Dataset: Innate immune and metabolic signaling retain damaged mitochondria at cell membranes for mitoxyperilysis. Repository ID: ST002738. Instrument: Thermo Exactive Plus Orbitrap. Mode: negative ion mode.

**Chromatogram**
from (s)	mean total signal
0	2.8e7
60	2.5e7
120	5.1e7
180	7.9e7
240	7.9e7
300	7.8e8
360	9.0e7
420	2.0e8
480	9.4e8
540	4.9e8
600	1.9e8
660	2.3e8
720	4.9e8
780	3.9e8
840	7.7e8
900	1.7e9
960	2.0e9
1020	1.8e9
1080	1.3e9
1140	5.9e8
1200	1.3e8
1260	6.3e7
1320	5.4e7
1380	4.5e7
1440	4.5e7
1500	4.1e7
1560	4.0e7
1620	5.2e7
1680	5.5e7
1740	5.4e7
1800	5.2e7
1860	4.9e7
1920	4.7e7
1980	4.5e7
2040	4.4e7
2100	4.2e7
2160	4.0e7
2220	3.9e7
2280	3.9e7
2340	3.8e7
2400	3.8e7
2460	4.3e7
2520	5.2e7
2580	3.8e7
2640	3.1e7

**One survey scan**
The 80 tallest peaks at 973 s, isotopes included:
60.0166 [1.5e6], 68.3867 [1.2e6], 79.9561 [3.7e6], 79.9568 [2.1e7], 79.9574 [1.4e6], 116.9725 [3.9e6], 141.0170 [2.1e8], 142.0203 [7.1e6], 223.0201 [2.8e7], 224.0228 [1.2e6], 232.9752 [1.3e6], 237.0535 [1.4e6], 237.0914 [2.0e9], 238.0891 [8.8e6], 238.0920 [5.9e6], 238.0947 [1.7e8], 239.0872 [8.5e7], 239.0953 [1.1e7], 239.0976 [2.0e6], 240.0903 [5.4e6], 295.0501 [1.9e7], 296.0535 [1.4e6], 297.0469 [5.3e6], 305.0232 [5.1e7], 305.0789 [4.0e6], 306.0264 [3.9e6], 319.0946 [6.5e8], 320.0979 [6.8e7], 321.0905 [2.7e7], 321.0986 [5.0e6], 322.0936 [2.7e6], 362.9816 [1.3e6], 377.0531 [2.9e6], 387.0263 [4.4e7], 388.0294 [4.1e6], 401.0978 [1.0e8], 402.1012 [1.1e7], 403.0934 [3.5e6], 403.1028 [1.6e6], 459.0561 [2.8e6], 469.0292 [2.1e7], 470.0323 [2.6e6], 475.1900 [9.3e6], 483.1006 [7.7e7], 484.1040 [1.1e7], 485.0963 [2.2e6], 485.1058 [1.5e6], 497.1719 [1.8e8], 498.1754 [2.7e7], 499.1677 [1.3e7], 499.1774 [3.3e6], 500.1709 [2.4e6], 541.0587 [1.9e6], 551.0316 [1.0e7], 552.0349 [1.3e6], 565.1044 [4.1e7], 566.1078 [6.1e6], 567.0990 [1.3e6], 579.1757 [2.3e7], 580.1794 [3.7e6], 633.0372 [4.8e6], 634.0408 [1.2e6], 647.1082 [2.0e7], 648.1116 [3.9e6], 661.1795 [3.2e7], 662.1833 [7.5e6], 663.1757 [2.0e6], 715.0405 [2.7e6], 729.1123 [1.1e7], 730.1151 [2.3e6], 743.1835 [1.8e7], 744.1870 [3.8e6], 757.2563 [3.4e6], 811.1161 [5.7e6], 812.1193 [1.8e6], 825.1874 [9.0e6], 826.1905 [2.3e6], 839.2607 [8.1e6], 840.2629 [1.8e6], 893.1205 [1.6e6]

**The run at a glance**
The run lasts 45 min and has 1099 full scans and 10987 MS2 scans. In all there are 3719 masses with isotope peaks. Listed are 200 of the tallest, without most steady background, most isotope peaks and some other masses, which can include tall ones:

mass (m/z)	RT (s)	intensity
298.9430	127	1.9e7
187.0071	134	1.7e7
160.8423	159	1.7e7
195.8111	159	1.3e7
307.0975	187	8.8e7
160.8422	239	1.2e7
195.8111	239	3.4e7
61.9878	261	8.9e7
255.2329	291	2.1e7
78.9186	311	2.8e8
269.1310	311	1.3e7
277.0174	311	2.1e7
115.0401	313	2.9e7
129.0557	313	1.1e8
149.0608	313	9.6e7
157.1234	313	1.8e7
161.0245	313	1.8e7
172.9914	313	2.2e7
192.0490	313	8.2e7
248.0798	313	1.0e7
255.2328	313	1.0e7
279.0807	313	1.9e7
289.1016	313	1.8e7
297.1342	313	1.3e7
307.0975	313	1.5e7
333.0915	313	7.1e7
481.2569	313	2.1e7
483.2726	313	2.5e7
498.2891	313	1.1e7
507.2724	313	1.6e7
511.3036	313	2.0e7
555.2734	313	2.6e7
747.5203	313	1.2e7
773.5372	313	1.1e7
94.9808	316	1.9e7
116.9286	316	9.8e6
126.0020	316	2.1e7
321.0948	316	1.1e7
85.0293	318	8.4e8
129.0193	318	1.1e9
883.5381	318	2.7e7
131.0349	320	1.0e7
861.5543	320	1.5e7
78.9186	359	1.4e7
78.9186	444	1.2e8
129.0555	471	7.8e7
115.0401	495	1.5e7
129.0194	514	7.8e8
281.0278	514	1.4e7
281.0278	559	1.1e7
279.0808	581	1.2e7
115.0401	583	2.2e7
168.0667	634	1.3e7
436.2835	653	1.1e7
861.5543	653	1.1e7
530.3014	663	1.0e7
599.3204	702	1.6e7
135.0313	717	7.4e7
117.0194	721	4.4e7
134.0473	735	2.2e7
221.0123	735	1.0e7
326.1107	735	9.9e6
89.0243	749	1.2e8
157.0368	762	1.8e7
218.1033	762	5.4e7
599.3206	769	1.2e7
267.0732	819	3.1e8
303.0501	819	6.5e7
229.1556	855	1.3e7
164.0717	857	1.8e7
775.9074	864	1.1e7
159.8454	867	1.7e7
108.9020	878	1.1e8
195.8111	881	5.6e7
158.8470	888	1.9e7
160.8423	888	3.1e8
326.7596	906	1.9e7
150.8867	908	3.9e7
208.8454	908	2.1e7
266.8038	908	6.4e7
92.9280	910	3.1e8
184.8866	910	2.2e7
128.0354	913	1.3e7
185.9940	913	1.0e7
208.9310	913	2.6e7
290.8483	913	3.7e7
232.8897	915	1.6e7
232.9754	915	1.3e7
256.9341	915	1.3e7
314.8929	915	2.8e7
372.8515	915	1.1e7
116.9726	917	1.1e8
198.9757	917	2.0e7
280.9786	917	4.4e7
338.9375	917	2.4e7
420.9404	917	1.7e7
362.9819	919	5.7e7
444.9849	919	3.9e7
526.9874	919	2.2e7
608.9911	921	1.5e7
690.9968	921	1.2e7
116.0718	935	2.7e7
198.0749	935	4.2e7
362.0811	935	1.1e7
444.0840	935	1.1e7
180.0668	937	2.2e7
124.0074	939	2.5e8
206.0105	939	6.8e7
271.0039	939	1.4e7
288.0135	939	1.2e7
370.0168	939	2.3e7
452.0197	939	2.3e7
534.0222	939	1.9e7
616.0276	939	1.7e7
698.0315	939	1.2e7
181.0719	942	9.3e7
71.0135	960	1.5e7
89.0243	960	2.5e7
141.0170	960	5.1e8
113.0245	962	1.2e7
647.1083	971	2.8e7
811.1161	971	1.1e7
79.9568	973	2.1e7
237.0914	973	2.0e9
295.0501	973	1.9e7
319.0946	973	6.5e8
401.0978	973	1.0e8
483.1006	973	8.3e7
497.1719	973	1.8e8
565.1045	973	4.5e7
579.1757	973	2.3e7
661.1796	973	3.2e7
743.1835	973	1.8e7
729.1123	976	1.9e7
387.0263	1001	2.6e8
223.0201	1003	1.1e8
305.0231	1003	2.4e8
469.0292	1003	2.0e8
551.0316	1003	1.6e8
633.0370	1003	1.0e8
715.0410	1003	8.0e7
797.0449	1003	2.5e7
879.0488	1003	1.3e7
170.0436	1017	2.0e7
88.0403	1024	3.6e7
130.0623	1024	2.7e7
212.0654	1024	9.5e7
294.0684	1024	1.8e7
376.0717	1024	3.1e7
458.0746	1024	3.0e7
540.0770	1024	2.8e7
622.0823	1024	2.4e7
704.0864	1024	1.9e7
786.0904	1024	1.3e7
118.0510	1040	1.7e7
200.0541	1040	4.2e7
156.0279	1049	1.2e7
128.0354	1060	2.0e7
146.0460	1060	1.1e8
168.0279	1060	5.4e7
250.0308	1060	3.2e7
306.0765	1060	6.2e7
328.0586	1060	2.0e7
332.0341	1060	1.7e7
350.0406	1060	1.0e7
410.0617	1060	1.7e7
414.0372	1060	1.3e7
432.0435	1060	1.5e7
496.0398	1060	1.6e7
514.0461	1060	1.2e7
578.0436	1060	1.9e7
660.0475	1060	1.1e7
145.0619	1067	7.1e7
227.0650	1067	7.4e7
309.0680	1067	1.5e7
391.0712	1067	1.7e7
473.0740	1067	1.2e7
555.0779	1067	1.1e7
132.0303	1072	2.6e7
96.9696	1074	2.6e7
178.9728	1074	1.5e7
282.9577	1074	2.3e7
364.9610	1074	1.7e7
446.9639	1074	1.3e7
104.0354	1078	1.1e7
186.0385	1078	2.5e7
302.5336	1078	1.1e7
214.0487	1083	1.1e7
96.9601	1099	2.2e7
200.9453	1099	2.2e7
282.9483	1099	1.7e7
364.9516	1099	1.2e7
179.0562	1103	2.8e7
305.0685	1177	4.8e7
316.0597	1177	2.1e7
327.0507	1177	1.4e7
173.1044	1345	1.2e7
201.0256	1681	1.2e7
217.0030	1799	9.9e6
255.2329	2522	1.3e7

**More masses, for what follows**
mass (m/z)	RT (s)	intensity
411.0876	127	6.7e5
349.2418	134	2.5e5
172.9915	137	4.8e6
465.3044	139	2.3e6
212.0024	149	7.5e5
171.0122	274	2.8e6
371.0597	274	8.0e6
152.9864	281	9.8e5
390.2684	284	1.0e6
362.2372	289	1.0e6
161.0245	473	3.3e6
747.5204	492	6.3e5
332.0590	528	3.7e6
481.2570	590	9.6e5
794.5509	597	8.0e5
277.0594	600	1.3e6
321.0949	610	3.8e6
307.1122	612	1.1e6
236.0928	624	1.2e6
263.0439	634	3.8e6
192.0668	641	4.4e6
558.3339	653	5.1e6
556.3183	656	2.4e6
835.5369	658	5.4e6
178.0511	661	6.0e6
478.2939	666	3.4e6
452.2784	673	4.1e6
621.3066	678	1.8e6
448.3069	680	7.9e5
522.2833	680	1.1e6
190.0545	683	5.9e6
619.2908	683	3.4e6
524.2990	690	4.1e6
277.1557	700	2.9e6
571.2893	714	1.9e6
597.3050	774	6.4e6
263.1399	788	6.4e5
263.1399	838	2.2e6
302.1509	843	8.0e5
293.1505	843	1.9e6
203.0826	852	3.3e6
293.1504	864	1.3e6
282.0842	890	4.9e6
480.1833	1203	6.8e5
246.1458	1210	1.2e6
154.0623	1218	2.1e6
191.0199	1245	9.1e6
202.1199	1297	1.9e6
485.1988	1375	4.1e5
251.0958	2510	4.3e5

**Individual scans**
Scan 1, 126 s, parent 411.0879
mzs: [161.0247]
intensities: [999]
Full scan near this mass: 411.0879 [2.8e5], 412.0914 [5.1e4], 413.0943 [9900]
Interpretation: Tentatively O=c1oc2ccccc2c(O)c1C(c1ccccc1)c1c(O)c2ccccc2oc1=O (C25H16O6, [M-H]-). (p = 0.62). Likely class: Coumarins and derivatives.
Chance of each structure for C25H16O6 [M-H]-:
- O=c1oc2ccccc2c(O)c1C(c1ccccc1)c1c(O)c2ccccc2oc1=O 0.62
- something else 0.38

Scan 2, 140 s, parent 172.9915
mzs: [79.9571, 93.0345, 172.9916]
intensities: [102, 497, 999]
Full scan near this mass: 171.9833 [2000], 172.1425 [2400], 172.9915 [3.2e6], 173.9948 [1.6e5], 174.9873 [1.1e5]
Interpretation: [M-H]- of C6H6O4S: Phenylsulfate, O=S(=O)(O)Oc1ccccc1. (p = 0.91). Likely class: Organic sulfuric acids and derivatives.
Chance of each structure for C6H6O4S [M-H]-:
- Phenylsulfate, O=S(=O)(O)Oc1ccccc1 0.91
- something else 0.09

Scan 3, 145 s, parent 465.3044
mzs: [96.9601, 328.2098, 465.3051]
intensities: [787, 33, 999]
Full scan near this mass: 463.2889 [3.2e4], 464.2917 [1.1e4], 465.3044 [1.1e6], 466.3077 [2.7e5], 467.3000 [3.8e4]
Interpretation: Likely cholesterol sulfate, CC(C)CCCC(C)C1CCC2C3CC=C4CC(OS(=O)(=O)O)CCC4(C)C3CCC12C or a close isomer (C27H46O4S, [M-H]-). (p = 0.84). Likely class: Steroids and steroid derivatives.
Chance of each structure for C27H46O4S [M-H]-:
- cholesterol sulfate, CC(C)CCCC(C)C1CCC2C3CC=C4CC(OS(=O)(=O)O)CCC4(C)C3CCC12C 0.41
- CC(CCC(C)(C)C)C1CCC2C3CC=C4CC(OS(=O)(=O)O)CCC4(C)C3CCC12C 0.11
- CC(C)CCCC(C)C1CC2C3CC=C4CC(OS(=O)(=O)O)CCC4(C)C3CCC2(C)C1 0.08
- CCCCCCCCC1CCC2C3CC=C4CC(OS(=O)(=O)O)CCC4(C)C3CCC12C 0.04
- 5a-cholest-7-en-3b-ol sulfate, CC(C)CCCC(C)C1CCC2C3=CCC4CC(OS(=O)(=O)O)CCC4(C)C3CCC21C 0.04
- something else 0.32

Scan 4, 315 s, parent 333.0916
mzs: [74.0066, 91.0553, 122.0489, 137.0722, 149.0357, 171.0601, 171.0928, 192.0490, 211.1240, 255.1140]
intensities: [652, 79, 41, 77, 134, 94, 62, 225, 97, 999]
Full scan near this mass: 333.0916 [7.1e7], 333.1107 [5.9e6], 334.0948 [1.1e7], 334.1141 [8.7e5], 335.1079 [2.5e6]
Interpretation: Assigned product ions: 255.1140 C15H15N2O2-, 192.0490 C10H10NOS-, 74.0066 C2H4NS-. Likely Penicillin G, CC1(C)SC2C(NC(=O)Cc3ccccc3)C(=O)N2C1C(=O)O or a close isomer (C16H18N2O4S, [M-H]-). (p = 0.89). Likely class: Peptidomimetics.
Chance of each structure for C16H18N2O4S [M-H]-:
- Penicillin G, CC1(C)SC2C(NC(=O)Cc3ccccc3)C(=O)N2C1C(=O)O 0.36
- benzylpenicillenic acid, CC(C)(S)C(NC=C1N=C(Cc2ccccc2)OC1=O)C(=O)O 0.09
- CC1(C)CN2C(=O)C(NC(=O)C(C(=O)O)c3ccccc3)C2S1 0.04
- CC1(C)SC2C(N)C(=O)N2C1(C(=O)O)C(=O)Cc1ccccc1 0.03
- something else 0.48

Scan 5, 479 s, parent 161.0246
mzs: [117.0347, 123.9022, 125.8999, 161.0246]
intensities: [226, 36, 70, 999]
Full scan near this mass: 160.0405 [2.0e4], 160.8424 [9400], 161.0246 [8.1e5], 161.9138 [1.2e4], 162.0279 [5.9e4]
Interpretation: Losses from the precursor: CO2 to 117.0347. Tentatively 4-Hydroxycoumarin, O=c1cc(O)c2ccccc2o1 (C9H6O3, [M-H]-). (p = 0.53). Likely class: Coumarins and derivatives.
Chance of each structure for C9H6O3 [M-H]-:
- 4-Hydroxycoumarin, O=c1cc(O)c2ccccc2o1 0.53
- something else 0.47

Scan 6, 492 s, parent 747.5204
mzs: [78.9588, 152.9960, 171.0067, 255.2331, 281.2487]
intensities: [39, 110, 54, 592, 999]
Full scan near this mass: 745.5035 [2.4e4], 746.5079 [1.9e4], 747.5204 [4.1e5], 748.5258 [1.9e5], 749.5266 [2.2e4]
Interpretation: Fragment formulas: 281.2487 C18H33O2-, 255.2331 C16H31O2-. The fragments point to phosphatidylglycerol (or its isomer BMP): PG 16:0_18:1, C40H77O10P, [M-H]-.

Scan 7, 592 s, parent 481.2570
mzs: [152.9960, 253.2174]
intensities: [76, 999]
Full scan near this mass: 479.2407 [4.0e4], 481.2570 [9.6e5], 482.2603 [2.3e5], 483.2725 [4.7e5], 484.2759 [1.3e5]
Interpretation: Lipid: LPG 16:1 (C22H43O9P, [M-H]-).

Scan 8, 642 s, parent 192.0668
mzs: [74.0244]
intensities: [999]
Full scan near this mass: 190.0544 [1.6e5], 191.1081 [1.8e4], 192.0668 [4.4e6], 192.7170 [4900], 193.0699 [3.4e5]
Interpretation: Tentatively Phenylacetylglycine, O=C(O)CNC(=O)Cc1ccccc1 (C10H11NO3, [M-H]-). (p = 0.68).
Chance of each structure for C10H11NO3 [M-H]-:
- Phenylacetylglycine, O=C(O)CNC(=O)Cc1ccccc1 0.68
- something else 0.32

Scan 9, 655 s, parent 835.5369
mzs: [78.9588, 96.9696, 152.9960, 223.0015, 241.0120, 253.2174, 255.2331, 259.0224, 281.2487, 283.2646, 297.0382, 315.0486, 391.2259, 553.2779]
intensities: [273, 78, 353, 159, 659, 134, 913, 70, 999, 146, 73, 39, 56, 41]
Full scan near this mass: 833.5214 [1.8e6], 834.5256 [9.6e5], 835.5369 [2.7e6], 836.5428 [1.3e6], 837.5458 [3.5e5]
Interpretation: Fragment formulas: 281.2487 C18H33O2-, 255.2331 C16H31O2-. [M-H]- of PI 16:0_18:1, C43H81O13P (rule-based lipid annotation).

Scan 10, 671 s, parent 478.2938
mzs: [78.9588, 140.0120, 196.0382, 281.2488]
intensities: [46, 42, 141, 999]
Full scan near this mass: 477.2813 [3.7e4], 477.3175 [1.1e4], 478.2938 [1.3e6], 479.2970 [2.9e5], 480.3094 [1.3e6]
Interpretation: lysophosphatidylethanolamine; LPE 18:1; C23H46NO7P; [M-H]-.

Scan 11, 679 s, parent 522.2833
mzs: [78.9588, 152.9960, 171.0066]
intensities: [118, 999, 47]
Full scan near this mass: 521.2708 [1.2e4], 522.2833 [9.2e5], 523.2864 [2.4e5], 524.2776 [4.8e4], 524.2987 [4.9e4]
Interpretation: Lipid LPS 18:1 (C24H46NO9P, [M-H]-); chains and positions are not fixed. (p = 0.91)

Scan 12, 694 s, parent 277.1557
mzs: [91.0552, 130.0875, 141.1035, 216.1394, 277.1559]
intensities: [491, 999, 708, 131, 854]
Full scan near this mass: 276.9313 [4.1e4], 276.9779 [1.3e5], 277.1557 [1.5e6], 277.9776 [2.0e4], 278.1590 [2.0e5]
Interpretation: [M-H]- of C15H22N2O3; a weak lead is H-Phe-Leu-OH, CC(C)CC(NC(=O)C(N)Cc1ccccc1)C(=O)O or something close to it. (p = 0.68). Likely class: Carboxylic acids and derivatives.
Chance of each structure for C15H22N2O3 [M-H]-:
- H-Phe-Leu-OH, CC(C)CC(NC(=O)C(N)Cc1ccccc1)C(=O)O 0.16
- Phenylalanylisoleucine, CCC(C)C(NC(=O)C(N)Cc1ccccc1)C(=O)O 0.12
- something else 0.72

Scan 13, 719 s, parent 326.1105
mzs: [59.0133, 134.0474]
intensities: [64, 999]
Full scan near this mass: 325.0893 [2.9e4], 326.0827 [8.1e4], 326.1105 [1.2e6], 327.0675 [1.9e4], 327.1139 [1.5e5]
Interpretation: Fragment formulas: 134.0474 C5H4N5-, 59.0133 C2H3O2-. [M+CH3COO]- of C10H13N5O4, probably Adenosine, Nc1ncnc2c1ncn2C1OC(CO)C(O)C1O. (p = 0.72). Likely class: Purine nucleosides.
Chance of each structure for C10H13N5O4 [M+CH3COO]-:
- Adenosine, Nc1ncnc2c1ncn2C1OC(CO)C(O)C1O 0.72
- something else 0.28

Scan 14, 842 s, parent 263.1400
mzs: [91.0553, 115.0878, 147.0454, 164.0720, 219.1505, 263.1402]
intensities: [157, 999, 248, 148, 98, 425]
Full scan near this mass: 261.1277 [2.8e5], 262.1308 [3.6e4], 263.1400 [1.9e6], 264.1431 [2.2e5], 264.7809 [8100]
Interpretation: Valylphenylalanine, C14H20N2O3, [M-H]-, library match (level 2). SMILES CC(C)C(N)C(=O)NC(Cc1ccccc1)C(=O)O. Compound class: Organic acids and derivatives / Carboxylic acids and derivatives.

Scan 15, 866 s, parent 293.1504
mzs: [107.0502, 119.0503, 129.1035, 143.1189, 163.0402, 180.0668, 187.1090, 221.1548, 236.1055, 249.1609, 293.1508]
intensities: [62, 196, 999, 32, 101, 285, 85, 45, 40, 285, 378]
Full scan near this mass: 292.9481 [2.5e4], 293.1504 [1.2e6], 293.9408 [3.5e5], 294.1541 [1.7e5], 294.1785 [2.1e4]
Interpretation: Losses from the precursor: CO2 to 249.1609. [M-H]- of C15H22N2O4; a weak lead is H-Leu-Tyr-OH, CC(C)CC(N)C(=O)NC(Cc1ccc(O)cc1)C(=O)O or something close to it. (p = 0.50) Likely class: Carboxylic acids and derivatives.

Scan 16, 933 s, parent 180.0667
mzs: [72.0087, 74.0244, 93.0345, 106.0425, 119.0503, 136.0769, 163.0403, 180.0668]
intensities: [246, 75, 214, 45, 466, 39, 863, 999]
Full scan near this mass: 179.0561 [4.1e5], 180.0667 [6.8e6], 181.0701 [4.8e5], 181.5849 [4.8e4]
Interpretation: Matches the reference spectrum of Tyrosine. Formula C9H11NO3, ion [M-H]-, structure NC(Cc1ccc(O)cc1)C(=O)O. (Organic acids and derivatives > Carboxylic acids and derivatives)

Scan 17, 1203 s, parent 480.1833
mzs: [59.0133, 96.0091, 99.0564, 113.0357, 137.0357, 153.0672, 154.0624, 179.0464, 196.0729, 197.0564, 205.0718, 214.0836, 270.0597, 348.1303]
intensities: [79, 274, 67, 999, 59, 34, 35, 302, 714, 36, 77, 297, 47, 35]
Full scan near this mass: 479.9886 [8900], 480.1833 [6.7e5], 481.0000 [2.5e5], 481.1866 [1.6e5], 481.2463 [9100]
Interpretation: Fragments: 196.0729 C8H10N3O3-, 179.0464 C8H7N2O3-, 113.0357 C4H5N2O2-. [M-H]- of C18H31N3O12; a weak lead is CC(=O)NC1C(NC(=O)CC(N)C(=O)O)OC(COC2OC(C)C(O)C(O)C2O)C(O)C1O or something close to it. (p = 0.55) Likely class: Fatty Acyls.

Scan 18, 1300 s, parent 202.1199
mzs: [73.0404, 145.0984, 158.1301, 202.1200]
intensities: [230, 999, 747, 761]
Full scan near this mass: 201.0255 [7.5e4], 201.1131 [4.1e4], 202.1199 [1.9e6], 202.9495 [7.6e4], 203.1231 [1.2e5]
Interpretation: Losses from the precursor: CO2 to 158.1301. Likely GK dipeptide, NCCCCC(NC(=O)CN)C(=O)O or a close isomer (C8H17N3O3, [M-H]-). (p = 0.72) Likely class: Carboxylic acids and derivatives.

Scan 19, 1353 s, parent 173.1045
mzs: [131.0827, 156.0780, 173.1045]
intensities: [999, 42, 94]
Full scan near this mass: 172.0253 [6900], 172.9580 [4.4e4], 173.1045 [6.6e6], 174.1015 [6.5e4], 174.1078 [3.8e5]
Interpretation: Fragments: 156.0780 C6H10N3O2-, 131.0827 C5H11N2O2-. [M-H]- of C6H14N4O2: Arginine, NC(N)=NCCCC(N)C(=O)O. (p = 0.92). Likely class: Carboxylic acids and derivatives.
Chance of each structure for C6H14N4O2 [M-H]-:
- Arginine, NC(N)=NCCCC(N)C(=O)O 0.92
- something else 0.08

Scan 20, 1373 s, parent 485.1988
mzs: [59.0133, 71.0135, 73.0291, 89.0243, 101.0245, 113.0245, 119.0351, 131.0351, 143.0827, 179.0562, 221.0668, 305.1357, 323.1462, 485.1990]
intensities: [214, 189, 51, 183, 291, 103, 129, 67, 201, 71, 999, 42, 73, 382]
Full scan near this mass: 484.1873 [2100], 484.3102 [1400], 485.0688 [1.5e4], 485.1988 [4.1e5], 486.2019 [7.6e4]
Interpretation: Peaks explained: 221.0668 C8H13O7-, 143.0827 C6H11N2O2-, 101.0245 C4H5O3-, 59.0133 C2H3O2-. [M-H]- of C18H34N2O13; a weak lead is Glucosylgalactosyl hydroxylysine, NCC(CCC(N)C(=O)O)OC1OC(CO)C(O)C(O)C1OC1OC(CO)C(O)C(O)C1O or something close to it. (p = 0.54).
Chance of each structure for C18H34N2O13 [M-H]-:
- Glucosylgalactosyl hydroxylysine, NCC(CCC(N)C(=O)O)OC1OC(CO)C(O)C(O)C1OC1OC(CO)C(O)C(O)C1O 0.35
- 3''-deamino-3''-hydroxykanamycin X, NC1CC(N)C(OC2OC(CO)C(O)C(O)C2O)C(O)C1OC1OC(CO)C(O)C(O)C1O 0.07
- something else 0.58

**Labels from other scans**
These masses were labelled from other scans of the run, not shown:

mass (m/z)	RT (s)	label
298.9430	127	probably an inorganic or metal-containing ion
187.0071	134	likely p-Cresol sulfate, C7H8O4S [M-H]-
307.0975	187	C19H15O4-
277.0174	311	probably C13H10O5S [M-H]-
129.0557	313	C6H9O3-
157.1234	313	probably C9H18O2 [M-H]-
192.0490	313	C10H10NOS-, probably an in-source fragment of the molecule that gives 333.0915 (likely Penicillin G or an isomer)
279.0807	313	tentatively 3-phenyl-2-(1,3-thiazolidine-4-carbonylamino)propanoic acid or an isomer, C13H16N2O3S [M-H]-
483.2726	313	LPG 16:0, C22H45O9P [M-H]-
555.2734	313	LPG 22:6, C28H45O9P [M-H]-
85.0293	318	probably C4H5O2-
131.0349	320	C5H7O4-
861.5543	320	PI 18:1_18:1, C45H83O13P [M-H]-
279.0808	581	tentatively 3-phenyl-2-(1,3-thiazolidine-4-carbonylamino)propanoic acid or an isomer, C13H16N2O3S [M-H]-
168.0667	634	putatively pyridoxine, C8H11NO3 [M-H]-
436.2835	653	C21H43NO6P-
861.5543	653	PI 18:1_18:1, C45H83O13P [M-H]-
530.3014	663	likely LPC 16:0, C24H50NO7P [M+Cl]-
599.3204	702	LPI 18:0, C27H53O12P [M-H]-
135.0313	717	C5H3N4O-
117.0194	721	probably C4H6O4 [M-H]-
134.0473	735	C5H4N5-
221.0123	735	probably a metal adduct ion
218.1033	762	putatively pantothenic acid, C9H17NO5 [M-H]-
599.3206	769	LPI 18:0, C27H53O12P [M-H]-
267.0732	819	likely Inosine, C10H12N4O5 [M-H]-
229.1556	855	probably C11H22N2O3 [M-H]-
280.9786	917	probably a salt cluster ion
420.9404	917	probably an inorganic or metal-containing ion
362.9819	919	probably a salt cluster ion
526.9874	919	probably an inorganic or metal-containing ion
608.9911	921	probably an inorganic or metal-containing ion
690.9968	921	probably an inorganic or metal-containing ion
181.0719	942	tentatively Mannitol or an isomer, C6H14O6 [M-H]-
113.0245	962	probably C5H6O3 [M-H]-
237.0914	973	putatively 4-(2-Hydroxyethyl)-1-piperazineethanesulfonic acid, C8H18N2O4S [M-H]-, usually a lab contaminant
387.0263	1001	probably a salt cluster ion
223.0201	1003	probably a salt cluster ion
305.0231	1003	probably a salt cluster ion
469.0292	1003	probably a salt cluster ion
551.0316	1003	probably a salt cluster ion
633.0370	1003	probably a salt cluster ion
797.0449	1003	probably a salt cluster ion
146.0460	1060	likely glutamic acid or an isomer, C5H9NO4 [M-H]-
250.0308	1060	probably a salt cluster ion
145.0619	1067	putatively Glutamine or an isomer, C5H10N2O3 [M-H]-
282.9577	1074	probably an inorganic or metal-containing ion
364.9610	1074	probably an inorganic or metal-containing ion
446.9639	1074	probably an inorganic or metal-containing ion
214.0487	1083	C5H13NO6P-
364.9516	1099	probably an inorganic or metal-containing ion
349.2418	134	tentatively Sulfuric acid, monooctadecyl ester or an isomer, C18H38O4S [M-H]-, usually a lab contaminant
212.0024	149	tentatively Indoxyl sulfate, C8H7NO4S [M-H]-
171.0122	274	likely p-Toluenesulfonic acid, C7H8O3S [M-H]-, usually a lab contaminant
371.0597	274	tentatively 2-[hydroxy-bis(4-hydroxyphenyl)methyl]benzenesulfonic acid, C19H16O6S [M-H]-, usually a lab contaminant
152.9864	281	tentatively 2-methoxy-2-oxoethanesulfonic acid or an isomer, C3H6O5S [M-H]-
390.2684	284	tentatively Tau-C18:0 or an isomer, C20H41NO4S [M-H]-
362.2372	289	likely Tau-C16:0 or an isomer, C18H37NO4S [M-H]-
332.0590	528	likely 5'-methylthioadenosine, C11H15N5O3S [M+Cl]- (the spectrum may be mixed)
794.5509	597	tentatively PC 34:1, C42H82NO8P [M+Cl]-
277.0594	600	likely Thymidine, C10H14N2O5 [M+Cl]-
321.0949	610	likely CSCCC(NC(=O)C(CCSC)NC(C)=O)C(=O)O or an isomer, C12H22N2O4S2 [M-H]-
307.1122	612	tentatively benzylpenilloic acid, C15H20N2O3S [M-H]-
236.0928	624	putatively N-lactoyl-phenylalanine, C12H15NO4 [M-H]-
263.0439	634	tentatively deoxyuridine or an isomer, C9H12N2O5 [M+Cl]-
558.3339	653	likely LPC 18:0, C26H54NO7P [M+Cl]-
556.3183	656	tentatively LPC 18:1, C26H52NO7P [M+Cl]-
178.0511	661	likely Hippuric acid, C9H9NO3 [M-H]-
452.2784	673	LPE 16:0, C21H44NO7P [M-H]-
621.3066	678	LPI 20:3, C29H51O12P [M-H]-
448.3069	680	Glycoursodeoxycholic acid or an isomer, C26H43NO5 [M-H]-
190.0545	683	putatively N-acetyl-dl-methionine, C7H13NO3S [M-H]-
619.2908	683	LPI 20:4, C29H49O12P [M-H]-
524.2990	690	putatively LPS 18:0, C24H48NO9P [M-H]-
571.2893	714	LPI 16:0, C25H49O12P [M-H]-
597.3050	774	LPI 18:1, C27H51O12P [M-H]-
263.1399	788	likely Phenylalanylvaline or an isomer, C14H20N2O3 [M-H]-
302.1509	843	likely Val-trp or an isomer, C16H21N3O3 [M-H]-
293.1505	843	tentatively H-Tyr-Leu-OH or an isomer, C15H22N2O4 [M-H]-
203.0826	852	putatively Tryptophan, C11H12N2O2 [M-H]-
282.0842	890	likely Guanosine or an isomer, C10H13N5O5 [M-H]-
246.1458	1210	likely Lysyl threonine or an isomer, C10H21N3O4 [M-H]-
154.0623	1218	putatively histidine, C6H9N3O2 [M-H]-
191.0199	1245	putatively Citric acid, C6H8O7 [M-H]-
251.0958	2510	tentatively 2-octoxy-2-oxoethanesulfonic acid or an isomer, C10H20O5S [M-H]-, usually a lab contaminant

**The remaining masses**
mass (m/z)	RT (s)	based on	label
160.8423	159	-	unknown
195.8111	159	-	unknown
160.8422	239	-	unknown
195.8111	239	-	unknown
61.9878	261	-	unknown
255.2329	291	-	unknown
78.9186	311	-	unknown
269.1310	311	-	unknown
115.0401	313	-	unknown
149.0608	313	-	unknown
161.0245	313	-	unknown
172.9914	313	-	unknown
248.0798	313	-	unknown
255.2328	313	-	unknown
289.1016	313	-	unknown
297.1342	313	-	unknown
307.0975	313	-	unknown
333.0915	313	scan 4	likely Penicillin G or an isomer, C16H18N2O4S [M-H]-
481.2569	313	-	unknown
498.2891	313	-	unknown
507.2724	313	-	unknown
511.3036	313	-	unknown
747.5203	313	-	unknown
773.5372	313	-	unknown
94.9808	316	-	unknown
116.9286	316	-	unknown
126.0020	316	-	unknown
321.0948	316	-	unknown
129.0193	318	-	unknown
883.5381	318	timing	probably [M+Na-2H]- of the molecule that gives 861.5543 (PI 18:1_18:1)
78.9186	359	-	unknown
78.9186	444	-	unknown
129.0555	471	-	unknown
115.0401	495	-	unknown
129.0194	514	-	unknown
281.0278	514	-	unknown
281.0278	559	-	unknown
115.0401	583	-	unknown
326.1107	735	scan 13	likely Adenosine, C10H13N5O4 [M+CH3COO]-
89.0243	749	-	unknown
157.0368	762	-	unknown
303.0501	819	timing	probably [M+Cl]- of the molecule that gives 267.0732 (likely Inosine)
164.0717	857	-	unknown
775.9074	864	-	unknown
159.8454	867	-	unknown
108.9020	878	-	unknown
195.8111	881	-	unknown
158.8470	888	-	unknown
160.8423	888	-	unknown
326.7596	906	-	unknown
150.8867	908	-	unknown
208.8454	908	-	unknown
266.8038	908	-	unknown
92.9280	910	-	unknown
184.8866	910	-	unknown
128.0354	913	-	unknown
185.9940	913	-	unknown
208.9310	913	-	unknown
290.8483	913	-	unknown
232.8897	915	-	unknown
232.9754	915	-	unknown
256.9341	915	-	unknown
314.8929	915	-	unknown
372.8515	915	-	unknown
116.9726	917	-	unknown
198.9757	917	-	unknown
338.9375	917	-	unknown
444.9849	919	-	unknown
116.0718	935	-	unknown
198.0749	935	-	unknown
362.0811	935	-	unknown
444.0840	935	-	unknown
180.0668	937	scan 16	putatively Tyrosine, C9H11NO3 [M-H]-
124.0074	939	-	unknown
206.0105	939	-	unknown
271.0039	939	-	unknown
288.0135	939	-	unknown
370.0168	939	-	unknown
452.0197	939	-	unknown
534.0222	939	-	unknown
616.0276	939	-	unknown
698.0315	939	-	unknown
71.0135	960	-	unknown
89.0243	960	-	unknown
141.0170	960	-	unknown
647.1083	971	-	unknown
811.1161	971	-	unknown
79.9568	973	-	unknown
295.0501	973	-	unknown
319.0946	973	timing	probably [M-H+CH3COONa]- of the molecule that gives 237.0914 (C8H18N2O4S), usually a lab contaminant
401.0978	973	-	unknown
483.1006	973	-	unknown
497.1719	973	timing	probably [2M+Na-2H]- of the molecule that gives 237.0914 (C8H18N2O4S), usually a lab contaminant
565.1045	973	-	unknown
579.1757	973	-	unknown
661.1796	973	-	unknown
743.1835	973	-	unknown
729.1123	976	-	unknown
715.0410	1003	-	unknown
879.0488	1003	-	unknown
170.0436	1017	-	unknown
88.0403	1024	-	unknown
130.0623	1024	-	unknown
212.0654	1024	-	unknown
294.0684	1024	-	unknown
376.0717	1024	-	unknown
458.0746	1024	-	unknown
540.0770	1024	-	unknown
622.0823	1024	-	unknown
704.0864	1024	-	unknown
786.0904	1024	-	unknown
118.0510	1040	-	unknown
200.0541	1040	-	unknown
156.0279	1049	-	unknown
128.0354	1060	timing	probably [M-H-H2O]- of the molecule that gives 146.0460 (likely glutamic acid or an isomer)
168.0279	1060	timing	probably [M+Na-2H]- of the molecule that gives 146.0460 (likely glutamic acid or an isomer)
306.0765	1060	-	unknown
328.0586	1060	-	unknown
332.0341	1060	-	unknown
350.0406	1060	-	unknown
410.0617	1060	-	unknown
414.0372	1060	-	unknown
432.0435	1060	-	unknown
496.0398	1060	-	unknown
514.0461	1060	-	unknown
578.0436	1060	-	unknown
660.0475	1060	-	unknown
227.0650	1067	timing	probably [M-H+CH3COONa]- of the molecule that gives 145.0619 (putatively Glutamine or an isomer)
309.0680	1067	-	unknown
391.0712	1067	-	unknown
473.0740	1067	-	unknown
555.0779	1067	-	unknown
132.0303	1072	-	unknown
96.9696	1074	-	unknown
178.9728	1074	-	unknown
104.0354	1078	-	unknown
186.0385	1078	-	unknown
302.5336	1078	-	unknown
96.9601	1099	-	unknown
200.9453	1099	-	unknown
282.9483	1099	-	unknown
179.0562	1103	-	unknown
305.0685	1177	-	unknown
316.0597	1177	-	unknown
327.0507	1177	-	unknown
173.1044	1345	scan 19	Arginine, C6H14N4O2 [M-H]-
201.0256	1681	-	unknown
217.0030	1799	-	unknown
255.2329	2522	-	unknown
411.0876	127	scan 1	tentatively O=c1oc2ccccc2c(O)c1C(c1ccccc1)c1c(O)c2ccccc2oc1=O, C25H16O6 [M-H]-
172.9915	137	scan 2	Phenylsulfate, C6H6O4S [M-H]-
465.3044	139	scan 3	likely cholesterol sulfate or an isomer, C27H46O4S [M-H]-
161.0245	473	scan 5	tentatively 4-Hydroxycoumarin, C9H6O3 [M-H]-
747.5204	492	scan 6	PG 16:0_18:1 or its isomer BMP, C40H77O10P [M-H]-
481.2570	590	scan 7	LPG 16:1, C22H43O9P [M-H]-
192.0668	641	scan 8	tentatively Phenylacetylglycine, C10H11NO3 [M-H]-
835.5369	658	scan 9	PI 16:0_18:1, C43H81O13P [M-H]-
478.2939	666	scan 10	LPE 18:1, C23H46NO7P [M-H]-
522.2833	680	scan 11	LPS 18:1, C24H46NO9P [M-H]-
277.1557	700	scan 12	tentatively H-Phe-Leu-OH or an isomer, C15H22N2O3 [M-H]-
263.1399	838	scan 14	putatively Valylphenylalanine, C14H20N2O3 [M-H]-
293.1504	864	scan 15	tentatively H-Leu-Tyr-OH or an isomer, C15H22N2O4 [M-H]-
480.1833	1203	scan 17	tentatively CC(=O)NC1C(NC(=O)CC(N)C(=O)O)OC(COC2OC(C)C(O)C(O)C2O)C(O)C1O or an isomer, C18H31N3O12 [M-H]-
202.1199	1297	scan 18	likely GK dipeptide or an isomer, C8H17N3O3 [M-H]-
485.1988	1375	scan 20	tentatively Glucosylgalactosyl hydroxylysine or an isomer, C18H34N2O13 [M-H]-

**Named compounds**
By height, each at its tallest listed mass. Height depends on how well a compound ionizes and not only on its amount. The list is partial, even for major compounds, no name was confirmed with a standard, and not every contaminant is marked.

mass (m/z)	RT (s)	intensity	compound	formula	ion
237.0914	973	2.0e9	putatively 4-(2-Hydroxyethyl)-1-piperazineethanesulfonic acid, usually a lab contaminant	C8H18N2O4S	[M-H]-
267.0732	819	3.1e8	likely Inosine	C10H12N4O5	[M-H]-
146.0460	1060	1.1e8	likely glutamic acid or an isomer	C5H9NO4	[M-H]-
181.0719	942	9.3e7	tentatively Mannitol or an isomer	C6H14O6	[M-H]-
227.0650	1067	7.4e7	putatively Glutamine or an isomer	C5H10N2O3	probably [M-H+CH3COONa]-
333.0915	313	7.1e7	likely Penicillin G or an isomer	C16H18N2O4S	[M-H]-
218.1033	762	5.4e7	putatively pantothenic acid	C9H17NO5	[M-H]-
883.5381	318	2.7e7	PI 18:1_18:1	C45H83O13P	probably [M+Na-2H]-
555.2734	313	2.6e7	LPG 22:6	C28H45O9P	[M-H]-
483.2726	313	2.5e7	LPG 16:0	C22H45O9P	[M-H]-
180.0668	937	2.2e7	putatively Tyrosine	C9H11NO3	[M-H]-
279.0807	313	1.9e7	tentatively 3-phenyl-2-(1,3-thiazolidine-4-carbonylamino)propanoic acid or an isomer	C13H16N2O3S	[M-H]-
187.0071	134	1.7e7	likely p-Cresol sulfate	C7H8O4S	[M-H]-
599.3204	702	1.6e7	LPI 18:0	C27H53O12P	[M-H]-
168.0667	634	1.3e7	putatively pyridoxine	C8H11NO3	[M-H]-
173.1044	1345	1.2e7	Arginine	C6H14N4O2	[M-H]-
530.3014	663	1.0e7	likely LPC 16:0	C24H50NO7P	[M+Cl]-
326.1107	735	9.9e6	likely Adenosine	C10H13N5O4	[M+CH3COO]-
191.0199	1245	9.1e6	putatively Citric acid	C6H8O7	[M-H]-
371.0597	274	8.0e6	tentatively 2-[hydroxy-bis(4-hydroxyphenyl)methyl]benzenesulfonic acid, usually a lab contaminant	C19H16O6S	[M-H]-
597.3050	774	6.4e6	LPI 18:1	C27H51O12P	[M-H]-
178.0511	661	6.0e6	likely Hippuric acid	C9H9NO3	[M-H]-
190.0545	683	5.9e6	putatively N-acetyl-dl-methionine	C7H13NO3S	[M-H]-
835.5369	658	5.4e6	PI 16:0_18:1	C43H81O13P	[M-H]-
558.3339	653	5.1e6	likely LPC 18:0	C26H54NO7P	[M+Cl]-
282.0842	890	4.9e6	likely Guanosine or an isomer	C10H13N5O5	[M-H]-
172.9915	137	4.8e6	Phenylsulfate	C6H6O4S	[M-H]-
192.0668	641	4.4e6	tentatively Phenylacetylglycine	C10H11NO3	[M-H]-
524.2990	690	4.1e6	putatively LPS 18:0	C24H48NO9P	[M-H]-
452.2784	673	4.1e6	LPE 16:0	C21H44NO7P	[M-H]-
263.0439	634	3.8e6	tentatively deoxyuridine or an isomer	C9H12N2O5	[M+Cl]-
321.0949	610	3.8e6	likely CSCCC(NC(=O)C(CCSC)NC(C)=O)C(=O)O or an isomer	C12H22N2O4S2	[M-H]-
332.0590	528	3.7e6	likely 5'-methylthioadenosine (the spectrum may be mixed)	C11H15N5O3S	[M+Cl]-
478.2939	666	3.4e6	LPE 18:1	C23H46NO7P	[M-H]-
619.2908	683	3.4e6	LPI 20:4	C29H49O12P	[M-H]-
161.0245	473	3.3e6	tentatively 4-Hydroxycoumarin	C9H6O3	[M-H]-
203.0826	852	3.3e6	putatively Tryptophan	C11H12N2O2	[M-H]-
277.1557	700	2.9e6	tentatively H-Phe-Leu-OH or an isomer	C15H22N2O3	[M-H]-
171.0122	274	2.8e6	likely p-Toluenesulfonic acid, usually a lab contaminant	C7H8O3S	[M-H]-
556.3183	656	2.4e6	tentatively LPC 18:1	C26H52NO7P	[M+Cl]-
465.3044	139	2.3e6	likely cholesterol sulfate or an isomer	C27H46O4S	[M-H]-
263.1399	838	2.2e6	putatively Valylphenylalanine	C14H20N2O3	[M-H]-
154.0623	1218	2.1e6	putatively histidine	C6H9N3O2	[M-H]-
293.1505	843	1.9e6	tentatively H-Tyr-Leu-OH or an isomer	C15H22N2O4	[M-H]-
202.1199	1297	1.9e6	likely GK dipeptide or an isomer	C8H17N3O3	[M-H]-
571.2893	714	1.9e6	LPI 16:0	C25H49O12P	[M-H]-
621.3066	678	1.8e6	LPI 20:3	C29H51O12P	[M-H]-
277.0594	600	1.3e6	likely Thymidine	C10H14N2O5	[M+Cl]-
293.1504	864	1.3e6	tentatively H-Leu-Tyr-OH or an isomer	C15H22N2O4	[M-H]-
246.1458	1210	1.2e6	likely Lysyl threonine or an isomer	C10H21N3O4	[M-H]-
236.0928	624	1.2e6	putatively N-lactoyl-phenylalanine	C12H15NO4	[M-H]-
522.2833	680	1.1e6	LPS 18:1	C24H46NO9P	[M-H]-
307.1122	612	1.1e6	tentatively benzylpenilloic acid	C15H20N2O3S	[M-H]-
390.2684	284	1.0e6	tentatively Tau-C18:0 or an isomer	C20H41NO4S	[M-H]-
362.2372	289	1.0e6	likely Tau-C16:0 or an isomer	C18H37NO4S	[M-H]-
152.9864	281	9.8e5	tentatively 2-methoxy-2-oxoethanesulfonic acid or an isomer	C3H6O5S	[M-H]-
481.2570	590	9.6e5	LPG 16:1	C22H43O9P	[M-H]-
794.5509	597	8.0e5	tentatively PC 34:1	C42H82NO8P	[M+Cl]-
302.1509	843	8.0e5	likely Val-trp or an isomer	C16H21N3O3	[M-H]-
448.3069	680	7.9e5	Glycoursodeoxycholic acid or an isomer	C26H43NO5	[M-H]-
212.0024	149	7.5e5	tentatively Indoxyl sulfate	C8H7NO4S	[M-H]-
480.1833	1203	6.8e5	tentatively CC(=O)NC1C(NC(=O)CC(N)C(=O)O)OC(COC2OC(C)C(O)C(O)C2O)C(O)C1O or an isomer	C18H31N3O12	[M-H]-
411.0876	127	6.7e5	tentatively O=c1oc2ccccc2c(O)c1C(c1ccccc1)c1c(O)c2ccccc2oc1=O	C25H16O6	[M-H]-
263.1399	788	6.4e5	likely Phenylalanylvaline or an isomer	C14H20N2O3	[M-H]-
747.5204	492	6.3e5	PG 16:0_18:1 or its isomer BMP	C40H77O10P	[M-H]-
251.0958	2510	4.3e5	tentatively 2-octoxy-2-oxoethanesulfonic acid or an isomer, usually a lab contaminant	C10H20O5S	[M-H]-
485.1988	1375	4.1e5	tentatively Glucosylgalactosyl hydroxylysine or an isomer	C18H34N2O13	[M-H]-
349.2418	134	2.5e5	tentatively Sulfuric acid, monooctadecyl ester or an isomer, usually a lab contaminant	C18H38O4S	[M-H]-